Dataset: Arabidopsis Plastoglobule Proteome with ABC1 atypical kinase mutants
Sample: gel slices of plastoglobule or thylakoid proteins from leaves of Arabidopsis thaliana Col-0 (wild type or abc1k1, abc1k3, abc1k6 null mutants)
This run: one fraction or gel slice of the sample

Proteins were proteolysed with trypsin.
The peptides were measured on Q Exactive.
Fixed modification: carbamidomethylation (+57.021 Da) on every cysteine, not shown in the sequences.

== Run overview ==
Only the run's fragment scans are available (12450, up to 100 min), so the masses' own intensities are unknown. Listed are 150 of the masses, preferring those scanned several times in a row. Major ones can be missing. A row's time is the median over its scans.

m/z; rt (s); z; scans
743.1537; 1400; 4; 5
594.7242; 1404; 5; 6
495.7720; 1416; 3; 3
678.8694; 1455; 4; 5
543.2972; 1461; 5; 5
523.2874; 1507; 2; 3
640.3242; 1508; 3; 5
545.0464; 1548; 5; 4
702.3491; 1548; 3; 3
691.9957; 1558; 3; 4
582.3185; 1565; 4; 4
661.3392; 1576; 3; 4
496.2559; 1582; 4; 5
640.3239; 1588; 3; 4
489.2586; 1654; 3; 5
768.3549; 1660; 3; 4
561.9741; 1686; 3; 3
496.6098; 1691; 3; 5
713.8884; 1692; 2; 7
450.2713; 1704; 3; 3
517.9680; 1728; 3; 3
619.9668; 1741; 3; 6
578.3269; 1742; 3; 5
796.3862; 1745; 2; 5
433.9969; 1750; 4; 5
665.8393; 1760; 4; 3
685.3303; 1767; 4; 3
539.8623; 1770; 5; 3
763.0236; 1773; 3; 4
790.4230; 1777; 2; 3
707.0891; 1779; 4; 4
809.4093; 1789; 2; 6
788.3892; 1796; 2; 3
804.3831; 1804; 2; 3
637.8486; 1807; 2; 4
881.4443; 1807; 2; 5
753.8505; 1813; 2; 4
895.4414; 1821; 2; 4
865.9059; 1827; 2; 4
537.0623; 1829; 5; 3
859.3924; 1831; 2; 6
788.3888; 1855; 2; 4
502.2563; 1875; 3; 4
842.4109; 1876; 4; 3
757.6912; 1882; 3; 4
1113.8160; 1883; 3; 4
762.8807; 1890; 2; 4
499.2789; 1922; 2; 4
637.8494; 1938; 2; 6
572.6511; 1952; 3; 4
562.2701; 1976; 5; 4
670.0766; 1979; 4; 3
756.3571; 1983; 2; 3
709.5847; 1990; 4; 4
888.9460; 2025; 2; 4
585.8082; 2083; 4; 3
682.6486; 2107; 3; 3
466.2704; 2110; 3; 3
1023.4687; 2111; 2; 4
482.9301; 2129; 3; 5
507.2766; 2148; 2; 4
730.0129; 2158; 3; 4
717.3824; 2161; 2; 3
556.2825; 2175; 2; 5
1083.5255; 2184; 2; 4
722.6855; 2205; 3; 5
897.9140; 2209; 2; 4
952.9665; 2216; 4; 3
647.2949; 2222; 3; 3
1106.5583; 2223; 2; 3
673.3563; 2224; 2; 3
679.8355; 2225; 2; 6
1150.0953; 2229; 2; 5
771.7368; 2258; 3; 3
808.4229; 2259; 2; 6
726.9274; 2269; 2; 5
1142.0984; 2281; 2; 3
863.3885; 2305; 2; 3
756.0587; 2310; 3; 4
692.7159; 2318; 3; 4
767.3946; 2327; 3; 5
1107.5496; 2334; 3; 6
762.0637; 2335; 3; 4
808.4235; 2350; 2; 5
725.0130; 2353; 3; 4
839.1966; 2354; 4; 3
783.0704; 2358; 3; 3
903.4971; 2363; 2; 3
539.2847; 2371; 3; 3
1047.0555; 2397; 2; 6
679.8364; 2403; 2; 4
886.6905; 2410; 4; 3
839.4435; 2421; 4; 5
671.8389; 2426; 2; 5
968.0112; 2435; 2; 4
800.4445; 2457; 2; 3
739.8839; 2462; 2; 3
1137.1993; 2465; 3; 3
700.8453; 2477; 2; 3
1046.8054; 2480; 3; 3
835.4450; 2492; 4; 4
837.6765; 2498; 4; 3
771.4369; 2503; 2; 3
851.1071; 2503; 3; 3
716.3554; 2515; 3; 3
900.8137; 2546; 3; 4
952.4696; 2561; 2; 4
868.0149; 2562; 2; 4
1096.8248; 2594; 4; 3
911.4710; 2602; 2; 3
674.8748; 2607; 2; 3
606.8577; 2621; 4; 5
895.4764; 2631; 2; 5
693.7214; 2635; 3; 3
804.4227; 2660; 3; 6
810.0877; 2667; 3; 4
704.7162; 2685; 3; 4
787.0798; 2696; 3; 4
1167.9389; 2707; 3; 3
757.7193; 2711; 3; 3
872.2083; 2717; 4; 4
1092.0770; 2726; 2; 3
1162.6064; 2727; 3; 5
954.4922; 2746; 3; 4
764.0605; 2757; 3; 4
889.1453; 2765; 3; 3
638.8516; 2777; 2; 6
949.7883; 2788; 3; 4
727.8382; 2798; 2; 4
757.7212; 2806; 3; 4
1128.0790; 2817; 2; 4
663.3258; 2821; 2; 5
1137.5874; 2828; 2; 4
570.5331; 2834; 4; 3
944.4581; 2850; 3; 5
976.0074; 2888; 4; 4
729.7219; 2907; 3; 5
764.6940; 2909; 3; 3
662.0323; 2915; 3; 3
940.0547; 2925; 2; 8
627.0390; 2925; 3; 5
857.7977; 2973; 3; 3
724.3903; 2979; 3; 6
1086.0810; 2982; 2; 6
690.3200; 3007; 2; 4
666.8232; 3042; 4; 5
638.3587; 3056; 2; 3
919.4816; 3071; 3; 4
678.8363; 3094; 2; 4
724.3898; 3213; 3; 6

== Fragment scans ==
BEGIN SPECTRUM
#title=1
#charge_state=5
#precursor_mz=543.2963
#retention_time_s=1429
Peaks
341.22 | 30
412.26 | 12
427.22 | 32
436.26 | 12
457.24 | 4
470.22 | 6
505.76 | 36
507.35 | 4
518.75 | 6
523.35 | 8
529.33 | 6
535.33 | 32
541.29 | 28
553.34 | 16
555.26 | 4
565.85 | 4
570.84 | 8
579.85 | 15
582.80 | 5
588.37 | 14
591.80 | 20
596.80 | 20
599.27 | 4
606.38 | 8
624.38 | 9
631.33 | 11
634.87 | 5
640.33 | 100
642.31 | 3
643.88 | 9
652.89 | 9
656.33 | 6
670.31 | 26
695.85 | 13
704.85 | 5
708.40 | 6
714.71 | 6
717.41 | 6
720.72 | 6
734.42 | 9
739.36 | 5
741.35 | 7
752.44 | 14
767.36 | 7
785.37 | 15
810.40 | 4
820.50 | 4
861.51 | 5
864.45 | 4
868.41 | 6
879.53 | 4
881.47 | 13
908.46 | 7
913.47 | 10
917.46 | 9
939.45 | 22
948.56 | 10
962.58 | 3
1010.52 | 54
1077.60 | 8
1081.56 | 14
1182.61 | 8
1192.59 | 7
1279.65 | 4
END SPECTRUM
Candidate sequences:
1. EVKPVPTKPVTQEPTAPKEDEAPPK (confidence 99%)
From: Protein TIC 62, chloroplastic (TIC62, Q8H0U5)
Peaks accounted for:
640.33  y12 2+
1010.52  y9
505.76  y9 2+
427.22  y12 3+
535.33  b5-H2O
341.22  y3
541.29  y10 2+
670.31  internal-PKEDEA
591.80  y11 2+
553.34  b5
579.85  b11-H2O 2+
785.37  y7
1081.56  y10
695.85  y13-H2O 2+
436.26  b4-H2O
412.26  y4
631.33  y12-H2O 2+
913.47  y8
643.88  b12-H2O 2+
734.42  b7-NH3
917.46  y17 2+
652.89  b12 2+
1182.61  y11
908.46  y17-H2O 2+
767.36  y7-H2O
529.33  b10-H2O 2+
470.22  internal-PKED
656.33  y6
717.41  b13 2+
708.40  b13-H2O 2+
720.72  y20 3+
582.80  y11-H2O 2+
861.51  b8-H2O
704.85  y13 2+
810.40  y15-H2O 2+
599.27  internal-PKEDE
1279.65  y12
879.53  b8
457.24  y8 2+

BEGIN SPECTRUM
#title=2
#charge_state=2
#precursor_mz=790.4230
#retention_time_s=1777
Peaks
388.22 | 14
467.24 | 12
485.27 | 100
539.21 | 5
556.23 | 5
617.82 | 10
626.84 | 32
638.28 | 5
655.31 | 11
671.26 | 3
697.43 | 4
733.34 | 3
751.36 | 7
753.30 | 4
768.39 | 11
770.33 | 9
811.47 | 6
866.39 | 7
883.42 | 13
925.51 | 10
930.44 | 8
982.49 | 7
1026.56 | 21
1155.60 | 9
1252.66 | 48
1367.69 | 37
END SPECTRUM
Candidate sequences:
1. IVDPETNNVLPPGSK (confidence 99%)
From: Long-chain-fatty-acid--[acyl-carrier-protein] ligase AEE15, chloroplastic (AAE15, Q8W471)
Peaks accounted for:
485.27  y5
1252.66  y12
1367.69  y13
626.84  y12 2+
1026.56  y10
388.22  y4
883.42  b8
655.31  internal-PETNNV
925.51  y9
617.82  y12-H2O 2+
1155.60  y11
982.49  b9
866.39  b8-NH3
811.47  y8
697.43  y7

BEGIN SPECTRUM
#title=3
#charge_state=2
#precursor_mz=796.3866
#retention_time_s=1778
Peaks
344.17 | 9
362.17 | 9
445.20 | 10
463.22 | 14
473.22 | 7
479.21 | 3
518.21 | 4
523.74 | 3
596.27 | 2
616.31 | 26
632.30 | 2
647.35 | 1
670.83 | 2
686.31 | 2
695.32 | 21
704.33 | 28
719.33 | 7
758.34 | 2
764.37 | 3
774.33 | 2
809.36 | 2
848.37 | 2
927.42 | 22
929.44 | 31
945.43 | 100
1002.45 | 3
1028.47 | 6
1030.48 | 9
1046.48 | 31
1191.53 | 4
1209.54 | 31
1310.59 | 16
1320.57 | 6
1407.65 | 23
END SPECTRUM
Candidate sequences:
1. ALPTYTPESP[Oxidation]GDATR (confidence 60%)
From: Transketolase-1, chloroplastic (TKL-1, Q8RWV0), if the peptide is right
Peaks accounted for:
945.43  y9
1046.48  y10
1209.54  y11
704.33  y13 2+
1407.65  y13
927.42  y9-H2O
695.32  y13-H2O 2+
1310.59  y12
463.22  internal-PTYT
445.20  y4-NH3
362.17  internal-PTY
473.22  y9 2+
719.33  y7
1028.47  y10-H2O
1191.53  y11-H2O
523.74  y10 2+
848.37  y8
632.30  y6
596.27  y11-H2O 2+
647.35  b6

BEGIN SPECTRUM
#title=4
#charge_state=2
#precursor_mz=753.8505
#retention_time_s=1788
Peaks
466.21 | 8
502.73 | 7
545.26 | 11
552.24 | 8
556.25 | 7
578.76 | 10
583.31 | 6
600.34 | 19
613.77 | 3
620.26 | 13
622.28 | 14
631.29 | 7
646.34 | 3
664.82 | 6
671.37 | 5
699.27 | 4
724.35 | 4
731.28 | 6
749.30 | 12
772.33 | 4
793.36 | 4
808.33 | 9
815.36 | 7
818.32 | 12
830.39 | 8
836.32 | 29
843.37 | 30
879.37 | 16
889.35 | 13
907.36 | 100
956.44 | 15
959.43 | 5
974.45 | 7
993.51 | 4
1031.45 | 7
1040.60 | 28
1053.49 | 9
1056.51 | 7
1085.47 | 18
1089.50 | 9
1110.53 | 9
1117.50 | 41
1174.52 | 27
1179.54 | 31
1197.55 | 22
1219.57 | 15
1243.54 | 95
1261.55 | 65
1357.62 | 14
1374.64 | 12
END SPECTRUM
Candidate sequences:
1. SAEYM[Oxidation]THAPLGSLN (confidence 95%)
From: Photosystem II CP43 reaction center protein (psbC, P56778)
Peaks accounted for:
907.36  b8
1243.54  b12-H2O
1261.55  b12
1117.50  b10
843.37  b8-CH4SO
836.32  b7
1174.52  b11
1197.55  b12-CH4SO
600.34  y6
879.37  a8
1219.57  y11
622.28  b12-H2O 2+
889.35  b8-H2O
1374.64  b13
818.32  b7-H2O
578.76  b11-H2O 2+
1089.50  a10
1110.53  b11-CH4SO
1053.49  b10-CH4SO
808.33  a7
631.29  b12 2+
1056.51  y10
583.31  y6-NH3
671.37  y7
772.33  b7-CH4SO
699.27  b6

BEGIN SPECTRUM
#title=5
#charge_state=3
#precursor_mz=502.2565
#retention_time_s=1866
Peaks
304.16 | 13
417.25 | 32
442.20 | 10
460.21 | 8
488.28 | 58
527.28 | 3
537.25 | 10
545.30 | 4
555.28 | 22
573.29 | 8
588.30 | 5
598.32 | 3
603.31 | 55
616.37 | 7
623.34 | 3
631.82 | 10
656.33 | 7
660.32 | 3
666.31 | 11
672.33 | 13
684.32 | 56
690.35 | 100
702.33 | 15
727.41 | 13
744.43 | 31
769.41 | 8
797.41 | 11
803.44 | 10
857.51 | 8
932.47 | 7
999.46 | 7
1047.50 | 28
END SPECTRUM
Candidate sequences:
1. EISKDEISDALER (confidence 99%)
From: ATP-dependent zinc metalloprotease FTSH 1, chloroplastic (FTSH1, Q39102) (or a close relative)
Peaks accounted for:
690.35  y6
488.28  y4
684.32  b6-H2O
603.31  y5
417.25  y3
1047.50  y9
555.28  b5-H2O
702.33  b6
304.16  y2
672.33  y6-H2O
797.41  b7-H2O
631.82  y11 2+
460.21  internal-SKDE
573.29  b5
999.46  b9-H2O
932.47  y8
588.30  y10 2+
545.30  a5

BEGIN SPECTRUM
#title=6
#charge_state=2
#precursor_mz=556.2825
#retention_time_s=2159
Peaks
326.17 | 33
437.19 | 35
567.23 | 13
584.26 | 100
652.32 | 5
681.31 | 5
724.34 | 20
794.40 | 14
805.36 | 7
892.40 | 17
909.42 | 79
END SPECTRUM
Candidate sequences:
1. NAHNFPLDLA (confidence 99%)
From: Photosystem II protein D1 (psbA, P83755)
Peaks accounted for:
584.26  b5
909.42  b8
437.19  b4
326.17  internal-PLD
892.40  b8-NH3
794.40  b7
567.23  b5-NH3
681.31  b6

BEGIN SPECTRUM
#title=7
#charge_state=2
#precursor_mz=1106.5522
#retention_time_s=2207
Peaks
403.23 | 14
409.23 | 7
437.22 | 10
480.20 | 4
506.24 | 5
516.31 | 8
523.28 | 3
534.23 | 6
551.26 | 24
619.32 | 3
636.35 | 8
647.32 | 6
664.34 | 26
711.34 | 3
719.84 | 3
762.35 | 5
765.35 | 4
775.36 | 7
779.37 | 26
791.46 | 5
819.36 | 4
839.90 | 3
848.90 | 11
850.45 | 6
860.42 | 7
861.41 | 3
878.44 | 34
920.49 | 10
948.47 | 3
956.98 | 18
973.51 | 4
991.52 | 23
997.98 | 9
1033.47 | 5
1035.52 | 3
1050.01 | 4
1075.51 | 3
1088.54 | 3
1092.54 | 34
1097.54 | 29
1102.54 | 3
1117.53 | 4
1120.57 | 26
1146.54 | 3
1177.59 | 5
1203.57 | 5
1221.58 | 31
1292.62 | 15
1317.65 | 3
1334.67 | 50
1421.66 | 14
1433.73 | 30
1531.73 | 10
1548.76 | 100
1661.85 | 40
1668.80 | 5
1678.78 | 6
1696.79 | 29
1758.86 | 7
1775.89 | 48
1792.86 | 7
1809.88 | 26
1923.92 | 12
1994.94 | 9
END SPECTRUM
Candidate sequences:
1. LGEHNIDVLEGN[Deamidated]EQFINAAK (confidence 99%)
From: Trypsin (P00761, Sus scrofa), a common contaminant
Peaks accounted for:
1548.76  y14
1334.67  y12
1775.89  y16
1661.85  y15
1092.54  y10
878.44  b8
1221.58  y11
1433.73  y13
1097.54  precursor-H2O 2+
1696.79  b15
779.37  b7
1809.88  b16
1120.57  b10
664.34  b6
551.26  b5
991.52  b9
956.98  y17 2+
1292.62  b12
1421.66  b13
403.23  y4
1923.92  b17
848.90  b15 2+
437.22  b4
920.49  y8
997.98  b18 2+
1994.94  b18
636.35  a6
516.31  y5
775.36  b14 2+
1792.86  b16-NH3
1758.86  y16-NH3
860.42  b8-H2O
534.23  b5-NH3
1678.78  b15-H2O
647.32  b6-NH3
850.45  a8
762.35  b7-NH3
1203.57  y11-H2O
1177.59  b11
1668.80  a15
1050.01  y19 2+
973.51  b9-H2O
1075.51  y10-NH3
1035.52  y9
1317.65  y12-NH3
861.41  b8-NH3
839.90  b15-H2O 2+
711.34  b13 2+
948.47  y17-NH3 2+

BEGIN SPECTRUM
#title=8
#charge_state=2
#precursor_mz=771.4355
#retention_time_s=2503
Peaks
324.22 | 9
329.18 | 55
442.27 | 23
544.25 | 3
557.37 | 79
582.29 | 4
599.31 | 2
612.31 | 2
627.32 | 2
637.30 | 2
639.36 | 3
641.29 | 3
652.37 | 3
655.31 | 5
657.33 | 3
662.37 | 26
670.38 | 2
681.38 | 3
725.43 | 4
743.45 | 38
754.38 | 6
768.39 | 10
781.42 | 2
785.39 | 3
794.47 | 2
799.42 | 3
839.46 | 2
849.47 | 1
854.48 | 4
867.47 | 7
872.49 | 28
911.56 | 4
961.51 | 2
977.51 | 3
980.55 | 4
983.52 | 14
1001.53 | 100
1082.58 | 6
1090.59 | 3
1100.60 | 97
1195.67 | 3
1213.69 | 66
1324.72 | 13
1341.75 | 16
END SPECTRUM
Candidate sequences:
1. SIQLVEEWPLISK (confidence 99%)
From: Lipoxygenase 2, chloroplastic (LOX2, P38418)
Peaks accounted for:
1001.53  y8
1100.60  y9
557.37  y5
1213.69  y10
329.18  b3
743.45  y6
872.49  y7
662.37  y11-H2O 2+
442.27  b4
1341.75  y11
983.52  y8-H2O
1324.72  y11-NH3
854.48  y7-H2O
725.43  y6-H2O
544.25  internal-VEEW
799.42  b7
652.37  b6-H2O
1195.67  y10-H2O
670.38  b6
781.42  b7-H2O

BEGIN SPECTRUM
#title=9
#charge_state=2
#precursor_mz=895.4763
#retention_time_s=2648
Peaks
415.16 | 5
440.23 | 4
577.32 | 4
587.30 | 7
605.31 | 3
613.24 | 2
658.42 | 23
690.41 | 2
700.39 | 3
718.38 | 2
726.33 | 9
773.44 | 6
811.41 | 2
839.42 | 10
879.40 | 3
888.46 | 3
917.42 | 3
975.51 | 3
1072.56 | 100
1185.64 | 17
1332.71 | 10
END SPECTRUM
Candidate sequences:
1. GLTWFIPSDDPTLISK (confidence 90%)
From: ATP-dependent zinc metalloprotease FTSH 2, chloroplastic (FTSH2, O80860) (or a close relative)
Peaks accounted for:
1072.56  y10
658.42  y6
1185.64  y11
1332.71  y12
587.30  b5-H2O
773.44  y7
440.23  b4-H2O
577.32  a5
605.31  b5
700.39  b6-H2O
888.46  y8
975.51  y9
613.24  internal-PSDDPT

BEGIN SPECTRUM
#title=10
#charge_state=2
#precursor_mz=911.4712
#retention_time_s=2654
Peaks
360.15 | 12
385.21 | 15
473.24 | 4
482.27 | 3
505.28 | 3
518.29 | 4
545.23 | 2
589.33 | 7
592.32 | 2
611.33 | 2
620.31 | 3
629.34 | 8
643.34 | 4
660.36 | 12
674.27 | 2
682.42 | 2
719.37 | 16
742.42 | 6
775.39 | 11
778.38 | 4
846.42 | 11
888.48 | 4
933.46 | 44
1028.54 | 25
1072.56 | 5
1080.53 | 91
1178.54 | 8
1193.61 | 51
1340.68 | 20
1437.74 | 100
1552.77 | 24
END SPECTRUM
Candidate sequences:
1. VGIDPFLFSADAAEELK (confidence 99%)
From: Aminopeptidase P2 (APP2, Q8RY11)
Peaks accounted for:
1437.74  y13
1080.53  y10
1193.61  y11
933.46  y9
1552.77  y14
1340.68  y12
719.37  y13 2+
385.21  b4
660.36  y6
846.42  y8
775.39  y7
629.34  b6
589.33  y5
742.42  b7
643.34  y6-NH3
518.29  y4
482.27  b5
592.32  internal-PFLFS
611.33  b6-H2O

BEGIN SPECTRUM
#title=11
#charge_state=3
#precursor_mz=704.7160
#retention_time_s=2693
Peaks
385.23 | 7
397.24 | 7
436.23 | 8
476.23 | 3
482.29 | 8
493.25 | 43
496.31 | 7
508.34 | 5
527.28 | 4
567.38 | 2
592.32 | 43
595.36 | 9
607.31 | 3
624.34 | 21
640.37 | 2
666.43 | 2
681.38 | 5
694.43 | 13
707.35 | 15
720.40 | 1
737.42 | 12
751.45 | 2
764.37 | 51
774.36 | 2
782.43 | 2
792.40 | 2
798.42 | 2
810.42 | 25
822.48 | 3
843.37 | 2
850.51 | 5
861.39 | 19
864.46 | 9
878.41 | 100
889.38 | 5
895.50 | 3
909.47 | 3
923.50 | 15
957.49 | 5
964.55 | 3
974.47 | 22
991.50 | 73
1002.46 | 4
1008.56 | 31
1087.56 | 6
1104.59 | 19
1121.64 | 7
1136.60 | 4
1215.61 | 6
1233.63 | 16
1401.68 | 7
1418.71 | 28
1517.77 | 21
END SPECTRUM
Candidate sequences:
1. VVWPIVGQEILNGDVGGGFR (confidence 99%)
From: Photosystem I P700 chlorophyll a apoprotein A1 (psaA, P56766)
Peaks accounted for:
878.41  y9
991.50  y10
764.37  y8
592.32  y6
493.25  y5
1008.56  b9
1418.71  y14
974.47  y10-NH3
1517.77  y15
624.34  internal-PIVGQE
861.39  y9-NH3
1104.59  y11
1233.63  y12
707.35  y7
694.43  b6
595.36  b5
864.46  y17 2+
436.23  y4
1121.64  b10
1401.68  y14-NH3
385.23  b3
1215.61  y12-H2O
1087.56  y11-NH3
957.49  y18 2+
476.23  y5-NH3
751.45  b7
666.43  a6

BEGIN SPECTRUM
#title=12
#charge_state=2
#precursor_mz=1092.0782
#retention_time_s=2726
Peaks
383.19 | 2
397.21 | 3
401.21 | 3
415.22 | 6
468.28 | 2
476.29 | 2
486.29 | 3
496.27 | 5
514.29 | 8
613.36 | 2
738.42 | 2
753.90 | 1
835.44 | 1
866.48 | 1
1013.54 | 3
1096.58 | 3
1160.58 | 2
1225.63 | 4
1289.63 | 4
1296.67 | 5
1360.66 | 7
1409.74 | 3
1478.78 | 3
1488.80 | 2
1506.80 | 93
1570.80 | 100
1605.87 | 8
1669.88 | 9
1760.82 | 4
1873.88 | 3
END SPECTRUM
Candidate sequences:
1. VVDSLVPLAEM[Oxidation]FQYVSTLR (confidence 99%)
From: Elongation factor G, chloroplastic (CPEFG, Q9SI75)
Peaks accounted for:
1570.80  y13
1506.80  y13-CH4SO
1669.88  y14
514.29  b5
1605.87  y14-CH4SO
1360.66  y11
496.27  b5-H2O
1296.67  y11-CH4SO
1289.63  y10
1225.63  y10-CH4SO
1409.74  y12-CH4SO
1096.58  y9-CH4SO
1013.54  y8
401.21  b4
1160.58  y9
613.36  b6
738.42  y6
383.19  b4-H2O
476.29  y4
866.48  y7
835.44  y14 2+

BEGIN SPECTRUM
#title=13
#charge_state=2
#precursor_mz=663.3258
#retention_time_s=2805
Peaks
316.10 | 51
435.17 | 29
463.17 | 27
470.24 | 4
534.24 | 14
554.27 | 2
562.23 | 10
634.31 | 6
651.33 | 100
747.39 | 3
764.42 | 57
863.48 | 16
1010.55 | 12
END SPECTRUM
Candidate sequences:
1. [Gln->pyro-Glu]-QGM[Oxidation]FVIPFMTR (confidence 99%)
From: Photosystem II CP47 reaction center protein (psbB, P56777)
Peaks accounted for:
651.33  y5
764.42  y6
316.10  b3
435.17  a4
463.17  b4
863.48  y7
534.24  a5
1010.55  y8
562.23  b5
634.31  y5-NH3
747.39  y6-NH3
554.27  y4

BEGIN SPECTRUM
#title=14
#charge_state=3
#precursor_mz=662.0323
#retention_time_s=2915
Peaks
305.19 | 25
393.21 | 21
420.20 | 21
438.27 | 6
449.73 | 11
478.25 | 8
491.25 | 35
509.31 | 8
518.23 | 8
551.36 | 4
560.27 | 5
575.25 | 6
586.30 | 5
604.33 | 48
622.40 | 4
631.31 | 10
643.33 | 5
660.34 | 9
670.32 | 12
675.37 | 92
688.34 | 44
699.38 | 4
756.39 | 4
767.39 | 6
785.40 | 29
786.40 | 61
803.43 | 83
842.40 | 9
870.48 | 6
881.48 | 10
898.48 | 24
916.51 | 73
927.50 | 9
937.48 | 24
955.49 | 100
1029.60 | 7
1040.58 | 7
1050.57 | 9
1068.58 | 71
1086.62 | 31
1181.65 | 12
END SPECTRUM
Candidate sequences:
1. IGPEYAGPLGILQALADGTK (confidence 99%)
From: NAD(P)H-quinone oxidoreductase subunit 1, chloroplastic (ndhA, Q37165)
Peaks accounted for:
955.49  b10
675.37  y7
803.43  y8
916.51  y9
1068.58  b11
786.40  y8-NH3
604.33  y6
688.34  b7
491.25  y5
1086.62  y11
785.40  b8
898.48  b9
937.48  b10-H2O
393.21  y8-H2O 2+
1181.65  b12
670.32  b7-H2O
631.31  b6
927.50  y19-NH3 2+
660.34  a7
1050.57  b11-H2O
518.23  internal-PEYAG
1029.60  y10
1040.58  a11
870.48  a9
560.27  b5
622.40  internal-PLGILQ

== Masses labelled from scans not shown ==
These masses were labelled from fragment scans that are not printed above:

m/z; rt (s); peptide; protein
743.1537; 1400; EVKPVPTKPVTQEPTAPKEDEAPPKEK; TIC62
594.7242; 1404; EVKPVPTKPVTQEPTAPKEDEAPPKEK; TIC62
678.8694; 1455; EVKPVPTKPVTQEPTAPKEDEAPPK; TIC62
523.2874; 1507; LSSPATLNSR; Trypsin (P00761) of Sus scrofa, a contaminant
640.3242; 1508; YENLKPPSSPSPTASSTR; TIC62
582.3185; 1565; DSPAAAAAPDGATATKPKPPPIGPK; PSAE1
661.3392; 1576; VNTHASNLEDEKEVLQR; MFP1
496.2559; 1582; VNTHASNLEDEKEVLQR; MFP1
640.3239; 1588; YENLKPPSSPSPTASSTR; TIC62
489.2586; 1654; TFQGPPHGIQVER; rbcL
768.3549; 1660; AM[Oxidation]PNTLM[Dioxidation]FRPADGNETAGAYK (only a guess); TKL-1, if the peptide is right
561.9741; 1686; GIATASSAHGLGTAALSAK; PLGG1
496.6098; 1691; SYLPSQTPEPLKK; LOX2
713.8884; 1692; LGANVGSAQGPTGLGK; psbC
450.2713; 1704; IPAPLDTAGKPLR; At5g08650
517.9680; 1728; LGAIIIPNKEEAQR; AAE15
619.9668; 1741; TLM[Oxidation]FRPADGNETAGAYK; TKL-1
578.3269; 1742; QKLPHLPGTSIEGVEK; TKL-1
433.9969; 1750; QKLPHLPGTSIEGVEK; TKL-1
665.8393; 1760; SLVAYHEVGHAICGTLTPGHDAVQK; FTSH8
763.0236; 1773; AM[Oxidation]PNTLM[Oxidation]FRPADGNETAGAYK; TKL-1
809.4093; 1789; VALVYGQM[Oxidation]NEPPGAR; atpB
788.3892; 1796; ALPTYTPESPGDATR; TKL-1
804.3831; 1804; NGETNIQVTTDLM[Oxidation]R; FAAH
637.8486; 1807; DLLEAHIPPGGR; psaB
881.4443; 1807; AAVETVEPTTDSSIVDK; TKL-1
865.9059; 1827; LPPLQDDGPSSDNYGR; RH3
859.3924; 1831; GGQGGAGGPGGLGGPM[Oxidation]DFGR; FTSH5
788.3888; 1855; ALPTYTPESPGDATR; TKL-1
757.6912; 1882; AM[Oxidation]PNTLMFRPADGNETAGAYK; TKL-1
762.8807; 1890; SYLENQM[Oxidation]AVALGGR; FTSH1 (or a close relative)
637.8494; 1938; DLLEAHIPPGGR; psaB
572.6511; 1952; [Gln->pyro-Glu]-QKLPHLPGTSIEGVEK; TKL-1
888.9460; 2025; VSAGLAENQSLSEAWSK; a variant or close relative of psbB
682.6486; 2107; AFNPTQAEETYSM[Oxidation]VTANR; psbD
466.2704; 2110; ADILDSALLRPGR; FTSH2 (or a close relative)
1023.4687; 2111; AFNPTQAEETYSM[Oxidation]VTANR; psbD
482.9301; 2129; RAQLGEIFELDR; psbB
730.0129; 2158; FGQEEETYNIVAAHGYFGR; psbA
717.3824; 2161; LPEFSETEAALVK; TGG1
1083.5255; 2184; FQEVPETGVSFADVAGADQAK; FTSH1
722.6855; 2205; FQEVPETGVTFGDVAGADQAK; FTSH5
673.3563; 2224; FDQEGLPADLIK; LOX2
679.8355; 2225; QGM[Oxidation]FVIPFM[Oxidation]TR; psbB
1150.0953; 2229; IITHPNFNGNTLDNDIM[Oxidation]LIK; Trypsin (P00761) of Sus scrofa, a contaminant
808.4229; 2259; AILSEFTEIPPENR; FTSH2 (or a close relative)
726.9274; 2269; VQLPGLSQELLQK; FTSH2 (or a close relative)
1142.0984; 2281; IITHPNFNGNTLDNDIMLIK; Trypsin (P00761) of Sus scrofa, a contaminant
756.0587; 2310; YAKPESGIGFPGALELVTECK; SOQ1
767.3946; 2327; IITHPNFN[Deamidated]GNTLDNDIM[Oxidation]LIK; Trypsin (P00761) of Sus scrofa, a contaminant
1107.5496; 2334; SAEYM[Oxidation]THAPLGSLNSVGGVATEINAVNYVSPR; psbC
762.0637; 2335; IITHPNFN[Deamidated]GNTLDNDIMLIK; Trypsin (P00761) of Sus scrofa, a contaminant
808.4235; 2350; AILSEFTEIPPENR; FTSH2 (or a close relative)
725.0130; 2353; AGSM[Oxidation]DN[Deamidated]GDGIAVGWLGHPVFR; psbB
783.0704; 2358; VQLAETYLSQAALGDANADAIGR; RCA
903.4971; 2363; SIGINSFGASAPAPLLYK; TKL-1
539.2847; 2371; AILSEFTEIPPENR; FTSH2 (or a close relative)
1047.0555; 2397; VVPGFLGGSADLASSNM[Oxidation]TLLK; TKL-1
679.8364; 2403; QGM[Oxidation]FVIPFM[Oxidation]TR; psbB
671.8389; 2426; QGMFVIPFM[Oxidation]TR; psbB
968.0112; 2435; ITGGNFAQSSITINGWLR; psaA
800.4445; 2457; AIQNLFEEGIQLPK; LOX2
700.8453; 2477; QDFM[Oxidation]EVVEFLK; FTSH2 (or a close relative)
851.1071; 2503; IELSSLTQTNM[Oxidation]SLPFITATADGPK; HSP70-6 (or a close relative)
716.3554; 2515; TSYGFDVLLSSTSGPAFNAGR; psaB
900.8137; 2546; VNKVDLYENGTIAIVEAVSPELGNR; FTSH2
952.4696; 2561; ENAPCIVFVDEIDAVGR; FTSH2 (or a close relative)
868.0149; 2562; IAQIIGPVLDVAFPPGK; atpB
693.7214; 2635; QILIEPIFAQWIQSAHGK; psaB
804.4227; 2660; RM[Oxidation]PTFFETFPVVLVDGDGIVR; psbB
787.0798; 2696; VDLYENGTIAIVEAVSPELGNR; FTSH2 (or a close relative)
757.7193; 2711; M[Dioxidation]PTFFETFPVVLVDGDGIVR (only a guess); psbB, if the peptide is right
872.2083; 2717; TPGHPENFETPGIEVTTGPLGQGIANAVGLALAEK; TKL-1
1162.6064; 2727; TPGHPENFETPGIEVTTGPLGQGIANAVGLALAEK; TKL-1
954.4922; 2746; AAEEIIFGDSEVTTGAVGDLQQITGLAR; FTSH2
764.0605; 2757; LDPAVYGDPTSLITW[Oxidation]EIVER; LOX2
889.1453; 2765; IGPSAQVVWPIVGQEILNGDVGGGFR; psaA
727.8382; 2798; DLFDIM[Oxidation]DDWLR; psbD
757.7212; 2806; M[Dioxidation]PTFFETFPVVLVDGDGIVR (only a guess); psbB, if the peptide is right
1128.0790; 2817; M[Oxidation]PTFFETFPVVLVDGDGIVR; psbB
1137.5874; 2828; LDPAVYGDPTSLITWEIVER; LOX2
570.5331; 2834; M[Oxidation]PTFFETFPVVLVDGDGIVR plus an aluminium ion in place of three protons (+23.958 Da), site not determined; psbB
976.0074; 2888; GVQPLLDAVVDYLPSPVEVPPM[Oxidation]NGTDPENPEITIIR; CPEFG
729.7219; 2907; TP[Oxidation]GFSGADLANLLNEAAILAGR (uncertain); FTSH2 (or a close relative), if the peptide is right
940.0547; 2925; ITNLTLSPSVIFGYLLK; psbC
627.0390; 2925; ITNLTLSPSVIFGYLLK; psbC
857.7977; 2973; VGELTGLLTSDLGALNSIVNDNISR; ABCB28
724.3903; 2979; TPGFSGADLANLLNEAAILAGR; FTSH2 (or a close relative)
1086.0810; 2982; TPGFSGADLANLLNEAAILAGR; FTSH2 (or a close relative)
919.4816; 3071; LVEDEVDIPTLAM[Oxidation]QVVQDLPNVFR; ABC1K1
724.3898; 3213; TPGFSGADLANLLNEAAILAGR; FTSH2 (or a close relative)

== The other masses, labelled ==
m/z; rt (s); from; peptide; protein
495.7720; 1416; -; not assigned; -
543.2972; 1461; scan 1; EVKPVPTKPVTQEPTAPKEDEAPPK; TIC62
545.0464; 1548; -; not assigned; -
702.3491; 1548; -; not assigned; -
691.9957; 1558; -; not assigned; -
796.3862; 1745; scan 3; ALPTYTPESP[Oxidation]GDATR (uncertain); TKL-1, if the peptide is right
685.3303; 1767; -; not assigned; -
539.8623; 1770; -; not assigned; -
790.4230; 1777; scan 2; IVDPETNNVLPPGSK; AAE15
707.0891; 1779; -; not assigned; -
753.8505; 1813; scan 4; SAEYM[Oxidation]THAPLGSLN; psbC
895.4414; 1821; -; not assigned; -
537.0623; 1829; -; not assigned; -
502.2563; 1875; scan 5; EISKDEISDALER; FTSH1 (or a close relative)
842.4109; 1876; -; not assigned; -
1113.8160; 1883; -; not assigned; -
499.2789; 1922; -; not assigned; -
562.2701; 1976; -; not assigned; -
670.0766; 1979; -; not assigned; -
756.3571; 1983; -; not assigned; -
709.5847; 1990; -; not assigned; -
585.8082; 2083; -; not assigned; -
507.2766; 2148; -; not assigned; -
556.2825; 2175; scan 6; NAHNFPLDLA; psbA
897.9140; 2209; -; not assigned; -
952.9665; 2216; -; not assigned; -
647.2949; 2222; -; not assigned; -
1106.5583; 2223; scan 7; LGEHNIDVLEGN[Deamidated]EQFINAAK; Trypsin (P00761) of Sus scrofa, a contaminant
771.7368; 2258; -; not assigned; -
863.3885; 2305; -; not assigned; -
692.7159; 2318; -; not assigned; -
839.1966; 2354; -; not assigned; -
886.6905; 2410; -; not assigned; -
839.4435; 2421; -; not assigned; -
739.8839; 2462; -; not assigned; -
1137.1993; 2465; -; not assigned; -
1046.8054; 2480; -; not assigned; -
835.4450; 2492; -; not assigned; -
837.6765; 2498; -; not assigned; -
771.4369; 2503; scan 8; SIQLVEEWPLISK; LOX2
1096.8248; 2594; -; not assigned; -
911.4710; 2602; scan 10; VGIDPFLFSADAAEELK; APP2
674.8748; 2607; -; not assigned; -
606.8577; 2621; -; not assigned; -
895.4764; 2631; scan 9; GLTWFIPSDDPTLISK; FTSH2 (or a close relative)
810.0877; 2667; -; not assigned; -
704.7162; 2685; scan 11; VVWPIVGQEILNGDVGGGFR; psaA
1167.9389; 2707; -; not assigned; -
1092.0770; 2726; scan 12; VVDSLVPLAEM[Oxidation]FQYVSTLR; CPEFG
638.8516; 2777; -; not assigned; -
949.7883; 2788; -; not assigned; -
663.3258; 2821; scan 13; [Gln->pyro-Glu]-QGM[Oxidation]FVIPFMTR; psbB
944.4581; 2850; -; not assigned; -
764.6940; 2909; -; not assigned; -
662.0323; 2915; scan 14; IGPEYAGPLGILQALADGTK; ndhA
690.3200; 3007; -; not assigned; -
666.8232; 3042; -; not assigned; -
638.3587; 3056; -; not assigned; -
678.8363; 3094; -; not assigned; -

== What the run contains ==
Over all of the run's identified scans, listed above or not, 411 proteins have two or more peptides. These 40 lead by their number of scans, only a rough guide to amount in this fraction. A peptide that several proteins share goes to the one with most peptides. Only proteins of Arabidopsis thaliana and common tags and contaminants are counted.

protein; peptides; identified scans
Trypsin (P00761, Sus scrofa), a common contaminant; 19; 341
Photosystem II CP47 reaction center protein (psbB, P56777); 29; 278
Transketolase-1, chloroplastic (TKL-1, Q8RWV0); 69; 263
ATP-dependent zinc metalloprotease FTSH 2, chloroplastic (FTSH2, O80860); 45; 191
Lipoxygenase 2, chloroplastic (LOX2, P38418); 43; 130
ATP-dependent zinc metalloprotease FTSH 1, chloroplastic (FTSH1, Q39102); 27; 129
Photosystem II CP43 reaction center protein (psbC, P56778); 19; 115
Photosystem I P700 chlorophyll a apoprotein A1 (psaA, P56766); 31; 95
Protein TIC 62, chloroplastic (TIC62, Q8H0U5); 24; 76
Elongation factor G, chloroplastic (CPEFG, Q9SI75); 27; 72
Alpha-glucan phosphorylase 2, cytosolic (PHS2, Q9SD76); 35; 70
Photosystem I P700 chlorophyll a apoprotein A2 (psaB, P56767); 20; 70
Heat shock 70 kDa protein 6, chloroplastic (HSP70-6, Q9STW6); 28; 68
Heat shock protein 90-5, chloroplastic (HSP90-5, Q9SIF2); 30; 66
Myrosinase 1 (TGG1, P37702); 17; 57
MAR-binding filament-like protein 1 (MFP1, Q9LW85); 22; 51
Photosystem II D2 protein (psbD, P56761); 11; 50
Chaperone protein ClpC1, chloroplastic (CLPC1, Q9FI56); 28; 45
ATP synthase subunit beta, chloroplastic (atpB, P19366); 15; 45
Myrosinase 2 (TGG2, Q9C5C2); 20; 44
Ferredoxin-dependent glutamate synthase 1, chloroplastic/mitochondrial (GLU1, Q9ZNZ7); 30; 43
Heat shock 70 kDa protein 1 (HSP70-1, P22953); 22; 43
Protein ACTIVITY OF BC1 COMPLEX KINASE 1, chloroplastic (ABC1K1, Q8RWG1); 23; 41
ATP-dependent zinc metalloprotease FTSH 5, chloroplastic (FTSH5, Q9FH02); 9; 41
Acetyl-coenzyme A carboxylase carboxyl transferase subunit alpha, chloroplastic (CAC3, Q9LD43); 27; 40
Ribulose bisphosphate carboxylase/oxygenase activase, chloroplastic (RCA, P10896); 15; 40
V-type proton ATPase catalytic subunit A (VHA-A, O23654); 21; 37
4-hydroxy-3-methylbut-2-en-1-yl diphosphate synthase (ferredoxin), chloroplastic (ISPG, F4K0E8); 18; 37
DEAD-box ATP-dependent RNA helicase 3, chloroplastic (RH3, Q8L7S8); 20; 34
Polyprotein of EF-Ts, chloroplastic (PETs, Q9SZD6); 20; 33
Long-chain-fatty-acid--[acyl-carrier-protein] ligase AEE15, chloroplastic (AAE15, Q8W471); 16; 32
ATP synthase subunit alpha, chloroplastic (atpA, P56757); 13; 30
Protein TOC75-3, chloroplastic (TOC75-3, Q9STE8); 18; 29
5-methyltetrahydropteroyltriglutamate--homocysteine methyltransferase 1 (MS1, O50008); 15; 29
Glycine dehydrogenase (decarboxylating) 1, mitochondrial (GLDP1, Q94B78); 18; 28
Putative elongation factor TypA-like SVR3, chloroplastic (SVR3, F4K410); 14; 28
NADH dehydrogenase [ubiquinone] iron-sulfur protein 1, mitochondrial (EMB1467, Q9FGI6); 17; 27
Organellar oligopeptidase A, chloroplastic/mitochondrial (OOP, Q94AM1); 19; 26
Heat shock protein 90-2 (HSP90-2, P55737) (or a close relative); 17; 26
Protein PLASTID TRANSCRIPTIONALLY ACTIVE 16, chloroplastic (PTAC16, Q9STF2); 16; 26